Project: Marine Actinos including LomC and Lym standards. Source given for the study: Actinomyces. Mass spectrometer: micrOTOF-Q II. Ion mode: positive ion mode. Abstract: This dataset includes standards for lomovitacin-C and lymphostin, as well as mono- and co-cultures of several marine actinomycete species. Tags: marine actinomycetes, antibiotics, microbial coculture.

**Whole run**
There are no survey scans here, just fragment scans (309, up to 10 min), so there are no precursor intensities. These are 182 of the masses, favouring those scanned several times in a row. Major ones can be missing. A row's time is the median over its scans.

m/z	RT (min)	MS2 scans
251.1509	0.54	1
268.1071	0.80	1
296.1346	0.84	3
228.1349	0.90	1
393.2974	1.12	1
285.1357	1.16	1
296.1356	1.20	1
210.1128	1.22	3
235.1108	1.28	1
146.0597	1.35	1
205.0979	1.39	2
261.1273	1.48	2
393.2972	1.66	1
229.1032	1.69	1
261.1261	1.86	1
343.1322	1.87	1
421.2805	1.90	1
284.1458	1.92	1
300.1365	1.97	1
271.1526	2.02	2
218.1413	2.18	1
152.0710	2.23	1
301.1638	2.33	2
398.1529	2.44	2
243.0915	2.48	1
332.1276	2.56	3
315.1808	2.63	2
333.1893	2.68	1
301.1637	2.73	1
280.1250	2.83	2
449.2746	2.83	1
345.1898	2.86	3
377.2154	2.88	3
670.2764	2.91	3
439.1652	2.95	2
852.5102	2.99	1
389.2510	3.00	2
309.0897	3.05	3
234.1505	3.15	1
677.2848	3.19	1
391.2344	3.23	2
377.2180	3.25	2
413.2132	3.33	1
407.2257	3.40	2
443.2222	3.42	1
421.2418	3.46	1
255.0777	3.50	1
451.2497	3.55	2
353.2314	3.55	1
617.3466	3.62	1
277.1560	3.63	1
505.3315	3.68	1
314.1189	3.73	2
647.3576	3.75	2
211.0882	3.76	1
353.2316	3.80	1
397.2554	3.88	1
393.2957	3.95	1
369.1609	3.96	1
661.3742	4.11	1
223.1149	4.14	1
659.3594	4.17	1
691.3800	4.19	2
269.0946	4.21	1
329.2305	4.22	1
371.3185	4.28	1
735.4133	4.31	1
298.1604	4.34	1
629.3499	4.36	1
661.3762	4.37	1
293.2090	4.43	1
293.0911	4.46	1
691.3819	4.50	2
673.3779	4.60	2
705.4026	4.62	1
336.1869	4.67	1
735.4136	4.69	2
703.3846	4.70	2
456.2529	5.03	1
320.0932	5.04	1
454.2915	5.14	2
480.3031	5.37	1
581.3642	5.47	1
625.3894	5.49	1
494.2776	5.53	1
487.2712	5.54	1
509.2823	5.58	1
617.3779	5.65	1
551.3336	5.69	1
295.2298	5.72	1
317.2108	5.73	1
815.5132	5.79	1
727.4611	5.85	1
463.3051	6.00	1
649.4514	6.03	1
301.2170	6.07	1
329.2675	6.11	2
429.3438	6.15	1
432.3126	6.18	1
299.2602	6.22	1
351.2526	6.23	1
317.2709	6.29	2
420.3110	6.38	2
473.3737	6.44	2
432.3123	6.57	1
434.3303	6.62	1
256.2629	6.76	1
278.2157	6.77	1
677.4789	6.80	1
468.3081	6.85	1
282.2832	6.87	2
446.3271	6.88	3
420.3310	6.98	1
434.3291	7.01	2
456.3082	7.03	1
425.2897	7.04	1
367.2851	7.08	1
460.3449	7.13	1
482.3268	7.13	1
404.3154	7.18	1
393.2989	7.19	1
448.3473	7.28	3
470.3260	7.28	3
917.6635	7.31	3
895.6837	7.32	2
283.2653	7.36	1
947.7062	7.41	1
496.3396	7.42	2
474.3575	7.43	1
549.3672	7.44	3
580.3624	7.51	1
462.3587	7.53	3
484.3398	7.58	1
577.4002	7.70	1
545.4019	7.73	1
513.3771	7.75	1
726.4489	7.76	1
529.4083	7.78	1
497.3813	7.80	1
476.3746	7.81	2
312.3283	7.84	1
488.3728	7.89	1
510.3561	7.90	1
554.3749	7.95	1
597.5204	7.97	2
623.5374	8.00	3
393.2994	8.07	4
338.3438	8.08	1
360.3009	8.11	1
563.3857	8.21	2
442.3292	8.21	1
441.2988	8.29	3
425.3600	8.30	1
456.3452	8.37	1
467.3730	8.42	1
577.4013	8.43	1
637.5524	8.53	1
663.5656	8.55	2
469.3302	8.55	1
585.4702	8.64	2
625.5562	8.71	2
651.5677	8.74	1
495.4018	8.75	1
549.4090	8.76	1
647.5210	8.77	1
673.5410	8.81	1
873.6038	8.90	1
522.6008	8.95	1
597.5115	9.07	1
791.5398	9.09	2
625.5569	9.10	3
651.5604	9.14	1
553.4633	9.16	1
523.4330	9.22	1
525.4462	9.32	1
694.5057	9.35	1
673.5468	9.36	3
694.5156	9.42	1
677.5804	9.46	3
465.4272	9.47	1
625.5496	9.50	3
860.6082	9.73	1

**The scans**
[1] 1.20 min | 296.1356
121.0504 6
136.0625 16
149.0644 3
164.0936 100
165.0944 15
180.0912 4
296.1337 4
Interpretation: [M+H]+ of C12H17N5O4; a weak lead is N6,N6-Dimethyladenosine, CN(C)c1ncnc2c1ncn2C1OC(CO)C(O)C1O or something close to it. Likely class: Purine nucleosides.
Fragment ions: 296.1337 precursor | 164.0936 C7H10N5+

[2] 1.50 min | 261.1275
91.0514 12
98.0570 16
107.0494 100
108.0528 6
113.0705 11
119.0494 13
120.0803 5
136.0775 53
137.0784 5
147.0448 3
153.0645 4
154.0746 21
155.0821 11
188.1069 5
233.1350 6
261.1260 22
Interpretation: cyclo(tyrosyl-prolyl), O=C1NC(Cc2ccc(O)cc2)C(=O)N2CCCC12 or a close isomer (C14H16N2O3, [M+H]+). Likely class: Carboxylic acids and derivatives.
Fragment ions: 261.1260 precursor | 188.1069 C12H14NO+ (loss of C2H3NO2) | 155.0821 C7H11N2O2+ | 136.0775 C8H10NO+ | 120.0803 C8H10N+ | 119.0494 C8H7O+ | 113.0705 C5H9N2O+ | 107.0494 C7H7O+ | 91.0514 C2H7N2O2+

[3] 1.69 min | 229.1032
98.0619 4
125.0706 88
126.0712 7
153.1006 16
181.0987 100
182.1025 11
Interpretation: [M+H]+ of C10H16N2O2S; a weak lead is cyclo(methionylpropyl), CSCCC1NC(=O)C2CCCN2C1=O or something close to it.
Fragment ions: 181.0987 C9H13N2O2+ (loss of CH4S) | 153.1006 C8H13N2O+ (loss of C2H4OS) | 125.0706 C6H9N2O+

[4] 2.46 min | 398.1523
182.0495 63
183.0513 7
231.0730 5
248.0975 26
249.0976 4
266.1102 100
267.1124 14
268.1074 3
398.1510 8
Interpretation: Tentatively 2-Methylthioribosyl-trans-zeatin, CSc1nc(NCC=C(C)CO)c2ncn(C3OC(CO)C(O)C3O)c2n1 (C16H23N5O5S, [M+H]+).
Fragment ions: 398.1510 precursor | 266.1102 C11H16N5OS+ | 231.0730 C7H11N4O5+
Candidates for C16H23N5O5S [M+H]+, with the chance of each: 2-Methylthioribosyl-trans-zeatin, CSc1nc(NCC=C(C)CO)c2ncn(C3OC(CO)C(O)C3O)c2n1, p=0.69 | something else, p=0.31

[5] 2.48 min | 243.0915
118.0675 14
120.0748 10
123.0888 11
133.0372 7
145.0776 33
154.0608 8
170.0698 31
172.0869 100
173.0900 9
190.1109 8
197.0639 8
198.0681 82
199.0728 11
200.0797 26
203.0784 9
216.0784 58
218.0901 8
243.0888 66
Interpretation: [M+H]+ of C12H10N4O2, probably lumichrome, Cc1cc2nc3[nH]c(=O)[nH]c(=O)c3nc2cc1C. Likely class: Pteridines and derivatives.
Fragment ions: 243.0888 precursor | 216.0784 C11H10N3O2+ (loss of HCN) | 200.0797 C11H10N3O+ (loss of HNCO) | 198.0681 C11H8N3O+ (loss of CH3NO) | 172.0869 C10H10N3+ (loss of C2HNO2) | 170.0698 C10H8N3+ (loss of C2H3NO2) | 154.0608 C6H8N3O2+ (loss of C6H3N) | 145.0776 C9H9N2+ (loss of C3H2N2O2)
Candidates for C12H10N4O2 [M+H]+, with the chance of each: lumichrome, Cc1cc2nc3[nH]c(=O)[nH]c(=O)c3nc2cc1C, p=0.89 | something else, p=0.11

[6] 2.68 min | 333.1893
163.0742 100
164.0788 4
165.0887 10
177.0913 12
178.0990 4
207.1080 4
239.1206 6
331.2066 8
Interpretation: [M+H]+ of C12H24N6O5; a weak lead is COCN(COC)c1nc(NCO)nc(N(COC)COC)n1 or something close to it. A better scan would help confirm this.
Fragment ions: 207.1080 C6H15N4O4+
Candidates for C12H24N6O5 [M+H]+, with the chance of each: COCN(COC)c1nc(NCO)nc(N(COC)COC)n1, p=0.38 | COCNc1nc(N(CO)COC)nc(N(COC)COC)n1, p=0.24 | something else, p=0.38

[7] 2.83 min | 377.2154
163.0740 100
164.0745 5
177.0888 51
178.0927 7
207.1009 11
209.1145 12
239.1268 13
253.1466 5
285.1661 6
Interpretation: Level 3: C14H28N6O6 | [M+H]+ | COCN(CO)c1nc(N(COC)COC)nc(N(COC)COC)n1 or isomer

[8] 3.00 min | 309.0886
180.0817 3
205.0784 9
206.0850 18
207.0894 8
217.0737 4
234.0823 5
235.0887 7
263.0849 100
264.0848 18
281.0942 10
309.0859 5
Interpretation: [M+H]+ of C17H12N2O4, probably Flazin, O=C(O)c1cc2c([nH]c3ccccc32)c(-c2ccc(CO)o2)n1. Likely class: Harmala alkaloids.
Fragment ions: 309.0859 precursor | 281.0942 C16H13N2O3+ (loss of CO) | 263.0849 C16H11N2O2+ (loss of CH2O2) | 235.0887 C15H11N2O+ (loss of C2H2O3) | 205.0784 C14H9N2+
Candidates for C17H12N2O4 [M+H]+, with the chance of each: Flazin, O=C(O)c1cc2c([nH]c3ccccc32)c(-c2ccc(CO)o2)n1, p=0.81 | something else, p=0.19

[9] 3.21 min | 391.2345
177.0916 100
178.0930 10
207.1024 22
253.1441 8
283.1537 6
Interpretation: Tentatively Hexa(methoxymethyl)melamine, COCN(COC)c1nc(N(COC)COC)nc(N(COC)COC)n1 (C15H30N6O6, [M+H]+). Likely class: Organonitrogen compounds.
Fragment ions: 177.0916 C11H13O2+
Candidates for C15H30N6O6 [M+H]+, with the chance of each: Hexa(methoxymethyl)melamine, COCN(COC)c1nc(N(COC)COC)nc(N(COC)COC)n1, p=0.64 | something else, p=0.36

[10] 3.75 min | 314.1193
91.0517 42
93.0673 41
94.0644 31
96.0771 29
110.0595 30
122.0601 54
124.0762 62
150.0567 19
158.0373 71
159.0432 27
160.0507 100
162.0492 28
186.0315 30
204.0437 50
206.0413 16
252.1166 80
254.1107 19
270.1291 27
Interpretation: [M+H]+ of C15H20ClNO4; a weak lead is Marizomib, CC12OC(=O)C1(C(O)C1C=CCCC1)NC(=O)C2CCCl or something close to it. Likely class: Carboxylic acids and derivatives.
Fragment ions: 252.1166 C14H19ClNO+ (loss of CH2O3) | 204.0437 C8H11ClNO3+ | 186.0315 C8H9ClNO2+ | 160.0507 C7H11ClNO+ | 158.0373 C7H9ClNO+ | 150.0567 C8H8NO2+ | 124.0762 C7H10NO+ | 122.0601 C7H8NO+ | 110.0595 C6H8NO+ | 94.0644 C6H8N+
Candidates for C15H20ClNO4 [M+H]+, with the chance of each: Marizomib, CC12OC(=O)C1(C(O)C1C=CCCC1)NC(=O)C2CCCl, p=0.23 | O=C1NC2(C(O)C3C=CCCC3)CC(OC2=O)C1CCCl, p=0.12 | CC12OC(=O)C13C(O)C1CCCCC1N3C(=O)C2CCCl, p=0.06 | CC1(O)C(CCCl)C(=O)NC12C(=O)OC2C1C=CCCC1, p=0.05 | something else, p=0.54

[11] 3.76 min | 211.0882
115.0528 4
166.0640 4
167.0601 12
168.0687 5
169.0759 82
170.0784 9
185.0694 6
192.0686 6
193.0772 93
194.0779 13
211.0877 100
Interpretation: Putatively 1-acetyl beta carboline (C13H10N2O, [M+H]+): CC(=O)c1nccc2c1[nH]c1ccccc12. Compound class: Alkaloids and derivatives > Harmala alkaloids.
Fragment ions: 211.0877 precursor | 193.0772 C13H9N2+ (loss of H2O) | 185.0694 C11H9N2O+ (loss of C2H2) | 169.0759 C11H9N2+ (loss of C2H2O) | 167.0601 C11H7N2+ (loss of C2H4O) | 166.0640 C12H8N+ (loss of CH3NO)

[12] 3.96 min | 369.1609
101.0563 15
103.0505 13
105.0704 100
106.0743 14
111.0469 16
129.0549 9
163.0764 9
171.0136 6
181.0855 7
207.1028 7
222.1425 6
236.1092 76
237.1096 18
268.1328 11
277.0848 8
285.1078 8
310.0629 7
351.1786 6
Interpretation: [M+H]+ of C24H20N2O2, probably O=C1c2ccccc2CN1Cc1cccc(CN2Cc3ccccc3C2=O)c1. Likely class: Isoindoles and derivatives.
Fragment ions: 236.1092 C16H14NO+ | 163.0764 C10H11O2+ | 105.0704 C8H9+ | 103.0505 C3H7N2O2+
Candidates for C24H20N2O2 [M+H]+, with the chance of each: O=C1c2ccccc2CN1Cc1cccc(CN2Cc3ccccc3C2=O)c1, p=0.70 | something else, p=0.30

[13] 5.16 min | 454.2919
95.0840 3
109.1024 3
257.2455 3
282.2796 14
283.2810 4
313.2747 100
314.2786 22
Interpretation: C21H44NO7P, [M+H]+: LPE 16:0 or an isomer (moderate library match). Compound class: lysophosphatidylethanolamine.
Fragment ions: 313.2747 C19H37O3+ | 282.2796 C18H36NO+ | 257.2455 C16H33O2+ | 109.1024 C8H13+ | 95.0840 C7H11+

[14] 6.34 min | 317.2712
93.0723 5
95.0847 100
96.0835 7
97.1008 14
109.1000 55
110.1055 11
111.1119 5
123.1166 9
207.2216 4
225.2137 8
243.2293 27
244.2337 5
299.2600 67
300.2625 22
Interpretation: Likely the lipid MG 15:0 (C18H36O4, [M+H]+).
Fragment ions: 299.2600 C18H35O3+ (loss of H2O) | 243.2293 C15H31O2+ (loss of C3H6O2) | 123.1166 C9H15+ | 109.1000 C8H13+ | 97.1008 C7H13+ | 95.0847 C7H11+

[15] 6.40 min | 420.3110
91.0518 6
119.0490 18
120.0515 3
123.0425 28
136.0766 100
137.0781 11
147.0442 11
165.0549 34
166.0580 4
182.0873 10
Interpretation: Tyr-C16:0, C25H41NO4, [M+H]+, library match (level 2). SMILES CCCCCCCCCCCCCCCC(=O)NC(Cc1ccc(O)cc1)C(=O)O Chain isomers are possible. (Organic acids and derivatives > Carboxylic acids and derivatives).
Fragment ions: 165.0549 C9H9O3+ | 147.0442 C9H7O2+ | 136.0766 C8H10NO+ | 123.0425 C7H7O2+ | 119.0490 C8H7O+

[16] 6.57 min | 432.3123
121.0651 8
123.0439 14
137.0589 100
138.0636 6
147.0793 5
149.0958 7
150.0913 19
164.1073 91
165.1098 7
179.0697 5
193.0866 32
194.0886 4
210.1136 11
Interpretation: A weak lead: FA 17:1 amide of tyrosine, C26H41NO4, [M+H]+.
Fragment ions: 210.1136 C11H16NO3+ | 193.0866 C11H13O3+ | 179.0697 C10H11O3+ | 164.1073 C10H14NO+ | 150.0913 C9H12NO+ | 149.0958 C10H13O+ | 147.0793 C10H11O+ | 137.0589 C8H9O2+ | 123.0439 C7H7O2+ | 121.0651 C8H9O+

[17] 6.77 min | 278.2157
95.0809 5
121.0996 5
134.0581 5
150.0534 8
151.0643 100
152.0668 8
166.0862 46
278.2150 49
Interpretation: Tentatively 2-Ethylhexyl 4-(dimethylamino)benzoate, CCCCC(CC)COC(=O)c1ccc(N(C)C)cc1 (C17H27NO2, [M+H]+). Likely class: Benzene and substituted derivatives.
Fragment ions: 278.2150 precursor | 166.0862 C9H12NO2+ | 150.0534 C8H8NO2+ | 121.0996 C9H13+
Candidates for C17H27NO2 [M+H]+, with the chance of each: 2-Ethylhexyl 4-(dimethylamino)benzoate, CCCCC(CC)COC(=O)c1ccc(N(C)C)cc1, p=0.67 | octyl 4-(dimethylamino)benzoate, CCCCCCCCOC(=O)c1ccc(N(C)C)cc1, p=0.08 | something else, p=0.25

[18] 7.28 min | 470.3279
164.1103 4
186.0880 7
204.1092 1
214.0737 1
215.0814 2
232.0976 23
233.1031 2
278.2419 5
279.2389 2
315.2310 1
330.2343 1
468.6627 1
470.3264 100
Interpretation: [M+Na]+ of C27H45NO4; a weak lead is N-palmitoyl-alpha,O-dimethyl-tyrosine, CCCCCCCCCCCCCCCC(=O)NC(C)(Cc1ccc(OC)cc1)C(=O)O or something close to it. Likely class: Carboxylic acids and derivatives. This ion alone may not settle the call.
Fragment ions: 470.3264 precursor | 232.0976 C13H14NO3+ | 186.0880 C10H13NNaO+

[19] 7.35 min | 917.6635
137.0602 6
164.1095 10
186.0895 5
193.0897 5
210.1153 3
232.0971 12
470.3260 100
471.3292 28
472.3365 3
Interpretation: Comes out with scan 18, and together they fit one molecule, C27H45NO4, as [M+Na]+ there and [2M+Na]+ here. [2M+Na]+ of C27H45NO4; a weak lead is N-palmitoyl-alpha,O-dimethyl-tyrosine, CCCCCCCCCCCCCCCC(=O)NC(C)(Cc1ccc(OC)cc1)C(=O)O or something close to it. Likely class: Carboxylic acids and derivatives. This ion alone may not settle the call.
Fragment ions: 137.0602 C8H9O2+

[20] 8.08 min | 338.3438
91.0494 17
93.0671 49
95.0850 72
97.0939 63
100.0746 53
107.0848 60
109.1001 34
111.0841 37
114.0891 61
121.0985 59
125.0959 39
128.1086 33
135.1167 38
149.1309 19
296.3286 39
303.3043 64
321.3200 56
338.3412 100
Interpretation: A weak lead: FA 22:1 amide, C22H43NO, [M+H]+.
Fragment ions: 338.3412 precursor | 303.3043 C22H39+ (loss of H2O + NH3) | 296.3286 C20H42N+ (loss of C2H2O) | 149.1309 C11H17+ | 135.1167 C10H15+ | 128.1086 C7H14NO+ | 125.0959 C8H13O+ | 109.1001 C8H13+ | 107.0848 C8H11+ | 100.0746 C5H10NO+ | 95.0850 C7H11+

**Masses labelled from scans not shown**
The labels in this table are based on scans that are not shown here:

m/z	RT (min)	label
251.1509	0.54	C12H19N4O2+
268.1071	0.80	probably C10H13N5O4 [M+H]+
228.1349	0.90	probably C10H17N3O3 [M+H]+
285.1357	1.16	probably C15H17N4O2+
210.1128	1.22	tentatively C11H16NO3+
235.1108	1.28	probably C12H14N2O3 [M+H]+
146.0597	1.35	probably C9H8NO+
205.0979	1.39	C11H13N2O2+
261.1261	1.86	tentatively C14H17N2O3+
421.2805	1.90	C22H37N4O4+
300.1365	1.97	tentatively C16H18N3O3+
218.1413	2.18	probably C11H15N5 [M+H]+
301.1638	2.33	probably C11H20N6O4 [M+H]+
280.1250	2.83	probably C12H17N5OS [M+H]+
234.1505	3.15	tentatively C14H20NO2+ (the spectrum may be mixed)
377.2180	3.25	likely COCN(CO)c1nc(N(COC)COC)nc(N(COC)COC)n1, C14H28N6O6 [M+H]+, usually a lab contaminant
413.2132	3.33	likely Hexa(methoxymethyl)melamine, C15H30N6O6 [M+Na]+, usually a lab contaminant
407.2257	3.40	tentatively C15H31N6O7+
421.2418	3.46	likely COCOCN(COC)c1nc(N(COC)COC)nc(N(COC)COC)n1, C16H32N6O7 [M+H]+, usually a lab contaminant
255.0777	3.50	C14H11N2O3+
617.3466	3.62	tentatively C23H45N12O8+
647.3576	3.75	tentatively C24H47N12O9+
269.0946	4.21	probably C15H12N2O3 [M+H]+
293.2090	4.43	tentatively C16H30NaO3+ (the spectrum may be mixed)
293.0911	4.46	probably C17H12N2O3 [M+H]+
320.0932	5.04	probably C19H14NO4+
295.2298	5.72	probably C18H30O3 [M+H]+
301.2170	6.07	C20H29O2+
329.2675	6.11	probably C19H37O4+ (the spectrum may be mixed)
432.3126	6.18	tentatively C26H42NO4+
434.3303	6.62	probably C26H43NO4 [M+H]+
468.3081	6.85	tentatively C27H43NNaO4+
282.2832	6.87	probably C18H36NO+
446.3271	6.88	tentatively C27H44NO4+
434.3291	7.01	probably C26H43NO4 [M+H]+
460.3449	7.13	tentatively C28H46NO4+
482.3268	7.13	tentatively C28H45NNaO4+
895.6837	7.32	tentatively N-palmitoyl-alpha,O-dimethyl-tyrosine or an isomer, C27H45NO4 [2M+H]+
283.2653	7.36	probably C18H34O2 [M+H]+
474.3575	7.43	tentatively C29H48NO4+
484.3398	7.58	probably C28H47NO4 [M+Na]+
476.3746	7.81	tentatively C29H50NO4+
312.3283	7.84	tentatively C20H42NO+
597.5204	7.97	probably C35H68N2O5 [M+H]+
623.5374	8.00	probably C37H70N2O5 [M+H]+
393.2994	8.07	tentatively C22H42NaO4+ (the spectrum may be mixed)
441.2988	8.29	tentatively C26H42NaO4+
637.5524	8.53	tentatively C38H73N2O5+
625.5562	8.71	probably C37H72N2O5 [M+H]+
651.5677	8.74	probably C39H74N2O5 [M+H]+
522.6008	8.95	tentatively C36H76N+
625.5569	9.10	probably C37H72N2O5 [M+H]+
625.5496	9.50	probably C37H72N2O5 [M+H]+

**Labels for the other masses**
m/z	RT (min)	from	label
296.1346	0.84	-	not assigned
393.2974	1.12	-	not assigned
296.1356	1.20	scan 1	tentatively N6,N6-Dimethyladenosine or an isomer, C12H17N5O4 [M+H]+
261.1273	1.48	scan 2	cyclo(tyrosyl-prolyl) or an isomer, C14H16N2O3 [M+H]+
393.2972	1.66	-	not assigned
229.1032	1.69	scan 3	tentatively cyclo(methionylpropyl) or an isomer, C10H16N2O2S [M+H]+
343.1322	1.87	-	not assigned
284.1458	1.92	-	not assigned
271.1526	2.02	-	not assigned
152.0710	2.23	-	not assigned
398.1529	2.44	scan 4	tentatively 2-Methylthioribosyl-trans-zeatin, C16H23N5O5S [M+H]+
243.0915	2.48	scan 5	likely lumichrome, C12H10N4O2 [M+H]+
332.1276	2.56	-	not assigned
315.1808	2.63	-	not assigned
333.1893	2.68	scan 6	tentatively COCN(COC)c1nc(NCO)nc(N(COC)COC)n1 or an isomer, C12H24N6O5 [M+H]+, usually a lab contaminant
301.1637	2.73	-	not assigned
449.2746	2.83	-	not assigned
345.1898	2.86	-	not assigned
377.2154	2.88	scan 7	tentatively COCN(CO)c1nc(N(COC)COC)nc(N(COC)COC)n1 or an isomer, C14H28N6O6 [M+H]+, usually a lab contaminant
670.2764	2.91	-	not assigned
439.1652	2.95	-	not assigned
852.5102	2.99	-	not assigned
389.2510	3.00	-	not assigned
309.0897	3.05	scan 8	likely Flazin, C17H12N2O4 [M+H]+
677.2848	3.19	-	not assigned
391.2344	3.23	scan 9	tentatively Hexa(methoxymethyl)melamine, C15H30N6O6 [M+H]+, usually a lab contaminant
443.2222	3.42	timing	probably [M+Na]+ of the molecule that gives 421.2418 (likely COCOCN(COC)c1nc(N(COC)COC)nc(N(COC)COC)n1), usually a lab contaminant
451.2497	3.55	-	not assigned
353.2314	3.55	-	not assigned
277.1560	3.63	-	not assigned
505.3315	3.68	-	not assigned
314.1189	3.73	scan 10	tentatively Marizomib or an isomer, C15H20ClNO4 [M+H]+
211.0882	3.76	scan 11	putatively 1-acetyl beta carboline, C13H10N2O [M+H]+
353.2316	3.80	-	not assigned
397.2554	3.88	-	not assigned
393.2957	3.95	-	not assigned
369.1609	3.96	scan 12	likely O=C1c2ccccc2CN1Cc1cccc(CN2Cc3ccccc3C2=O)c1, C24H20N2O2 [M+H]+
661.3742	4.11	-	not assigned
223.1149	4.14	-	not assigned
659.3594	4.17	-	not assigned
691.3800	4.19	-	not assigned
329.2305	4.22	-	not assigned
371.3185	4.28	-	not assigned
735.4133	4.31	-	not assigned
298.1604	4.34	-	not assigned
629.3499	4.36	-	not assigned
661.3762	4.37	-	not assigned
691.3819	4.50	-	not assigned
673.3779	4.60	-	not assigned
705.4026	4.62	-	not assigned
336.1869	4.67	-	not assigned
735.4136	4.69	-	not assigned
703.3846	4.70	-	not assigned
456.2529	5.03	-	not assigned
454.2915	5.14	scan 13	tentatively LPE 16:0 or an isomer, C21H44NO7P [M+H]+
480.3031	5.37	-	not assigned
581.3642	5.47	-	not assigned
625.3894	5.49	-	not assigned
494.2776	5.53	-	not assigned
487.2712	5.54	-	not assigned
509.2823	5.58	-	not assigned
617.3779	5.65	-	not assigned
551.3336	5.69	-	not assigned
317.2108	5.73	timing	probably [M+Na]+ of the molecule that gives 295.2298 (C18H30O3)
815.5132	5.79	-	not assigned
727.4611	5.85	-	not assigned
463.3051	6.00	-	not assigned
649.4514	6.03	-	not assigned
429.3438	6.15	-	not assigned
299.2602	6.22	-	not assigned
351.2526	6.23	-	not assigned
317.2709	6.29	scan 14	likely MG 15:0, C18H36O4 [M+H]+
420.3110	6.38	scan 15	putatively Tyr-C16:0 or an isomer, C25H41NO4 [M+H]+
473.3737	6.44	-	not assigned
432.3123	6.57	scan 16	tentatively FA 17:1 amide of tyrosine, C26H41NO4 [M+H]+
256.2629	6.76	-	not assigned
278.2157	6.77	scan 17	tentatively 2-Ethylhexyl 4-(dimethylamino)benzoate, C17H27NO2 [M+H]+
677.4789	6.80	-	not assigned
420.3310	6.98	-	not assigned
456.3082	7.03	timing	probably [M+Na]+ of the molecule that gives 434.3291 (C26H43NO4)
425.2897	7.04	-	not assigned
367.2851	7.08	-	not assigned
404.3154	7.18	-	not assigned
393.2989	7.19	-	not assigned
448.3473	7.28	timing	probably [M+H]+ of the molecule that gives 470.3260 (tentatively N-palmitoyl-alpha,O-dimethyl-tyrosine or an isomer)
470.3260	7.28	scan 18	tentatively N-palmitoyl-alpha,O-dimethyl-tyrosine or an isomer, C27H45NO4 [M+Na]+
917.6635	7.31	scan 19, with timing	probably [2M+Na]+ of the molecule that gives 470.3260 (tentatively N-palmitoyl-alpha,O-dimethyl-tyrosine or an isomer)
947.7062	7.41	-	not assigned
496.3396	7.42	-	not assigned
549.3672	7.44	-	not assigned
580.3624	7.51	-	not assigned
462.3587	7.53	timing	probably [M+H]+ of the molecule that gives 484.3398 (C28H47NO4)
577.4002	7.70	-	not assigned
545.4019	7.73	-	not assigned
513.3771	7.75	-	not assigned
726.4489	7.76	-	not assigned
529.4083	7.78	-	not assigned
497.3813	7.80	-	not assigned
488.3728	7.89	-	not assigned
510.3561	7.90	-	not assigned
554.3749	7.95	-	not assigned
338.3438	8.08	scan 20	tentatively FA 22:1 amide, C22H43NO [M+H]+, usually a lab contaminant
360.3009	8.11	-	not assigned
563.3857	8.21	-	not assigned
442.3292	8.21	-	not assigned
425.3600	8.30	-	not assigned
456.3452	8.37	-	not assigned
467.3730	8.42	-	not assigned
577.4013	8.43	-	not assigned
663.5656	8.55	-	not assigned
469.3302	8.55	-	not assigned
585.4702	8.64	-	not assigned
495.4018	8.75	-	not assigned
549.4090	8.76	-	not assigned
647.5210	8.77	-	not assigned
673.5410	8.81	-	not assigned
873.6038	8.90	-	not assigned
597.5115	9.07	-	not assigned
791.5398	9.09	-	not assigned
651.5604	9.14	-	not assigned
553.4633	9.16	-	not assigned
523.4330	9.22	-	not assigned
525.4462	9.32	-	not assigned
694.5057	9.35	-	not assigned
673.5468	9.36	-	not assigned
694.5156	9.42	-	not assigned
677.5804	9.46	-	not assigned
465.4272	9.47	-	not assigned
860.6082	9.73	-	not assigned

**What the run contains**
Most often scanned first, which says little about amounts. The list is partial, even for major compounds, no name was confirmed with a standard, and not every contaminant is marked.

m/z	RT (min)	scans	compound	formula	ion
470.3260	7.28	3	tentatively N-palmitoyl-alpha,O-dimethyl-tyrosine or an isomer	C27H45NO4	[M+Na]+
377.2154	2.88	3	tentatively COCN(CO)c1nc(N(COC)COC)nc(N(COC)COC)n1 or an isomer, usually a lab contaminant	C14H28N6O6	[M+H]+
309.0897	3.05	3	likely Flazin	C17H12N2O4	[M+H]+
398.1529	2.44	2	tentatively 2-Methylthioribosyl-trans-zeatin	C16H23N5O5S	[M+H]+
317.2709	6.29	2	likely MG 15:0	C18H36O4	[M+H]+
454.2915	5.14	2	tentatively LPE 16:0 or an isomer	C21H44NO7P	[M+H]+
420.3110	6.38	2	putatively Tyr-C16:0 or an isomer	C25H41NO4	[M+H]+
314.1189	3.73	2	tentatively Marizomib or an isomer	C15H20ClNO4	[M+H]+
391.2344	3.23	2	tentatively Hexa(methoxymethyl)melamine, usually a lab contaminant	C15H30N6O6	[M+H]+
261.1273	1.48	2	cyclo(tyrosyl-prolyl) or an isomer	C14H16N2O3	[M+H]+
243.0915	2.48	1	likely lumichrome	C12H10N4O2	[M+H]+
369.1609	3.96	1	likely O=C1c2ccccc2CN1Cc1cccc(CN2Cc3ccccc3C2=O)c1	C24H20N2O2	[M+H]+
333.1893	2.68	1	tentatively COCN(COC)c1nc(NCO)nc(N(COC)COC)n1 or an isomer, usually a lab contaminant	C12H24N6O5	[M+H]+
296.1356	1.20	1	tentatively N6,N6-Dimethyladenosine or an isomer	C12H17N5O4	[M+H]+
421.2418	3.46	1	likely COCOCN(COC)c1nc(N(COC)COC)nc(N(COC)COC)n1, usually a lab contaminant	C16H32N6O7	[M+H]+
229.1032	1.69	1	tentatively cyclo(methionylpropyl) or an isomer	C10H16N2O2S	[M+H]+
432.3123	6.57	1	tentatively FA 17:1 amide of tyrosine	C26H41NO4	[M+H]+
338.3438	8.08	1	tentatively FA 22:1 amide, usually a lab contaminant	C22H43NO	[M+H]+
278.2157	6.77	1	tentatively 2-Ethylhexyl 4-(dimethylamino)benzoate	C17H27NO2	[M+H]+
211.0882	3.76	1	putatively 1-acetyl beta carboline	C13H10N2O	[M+H]+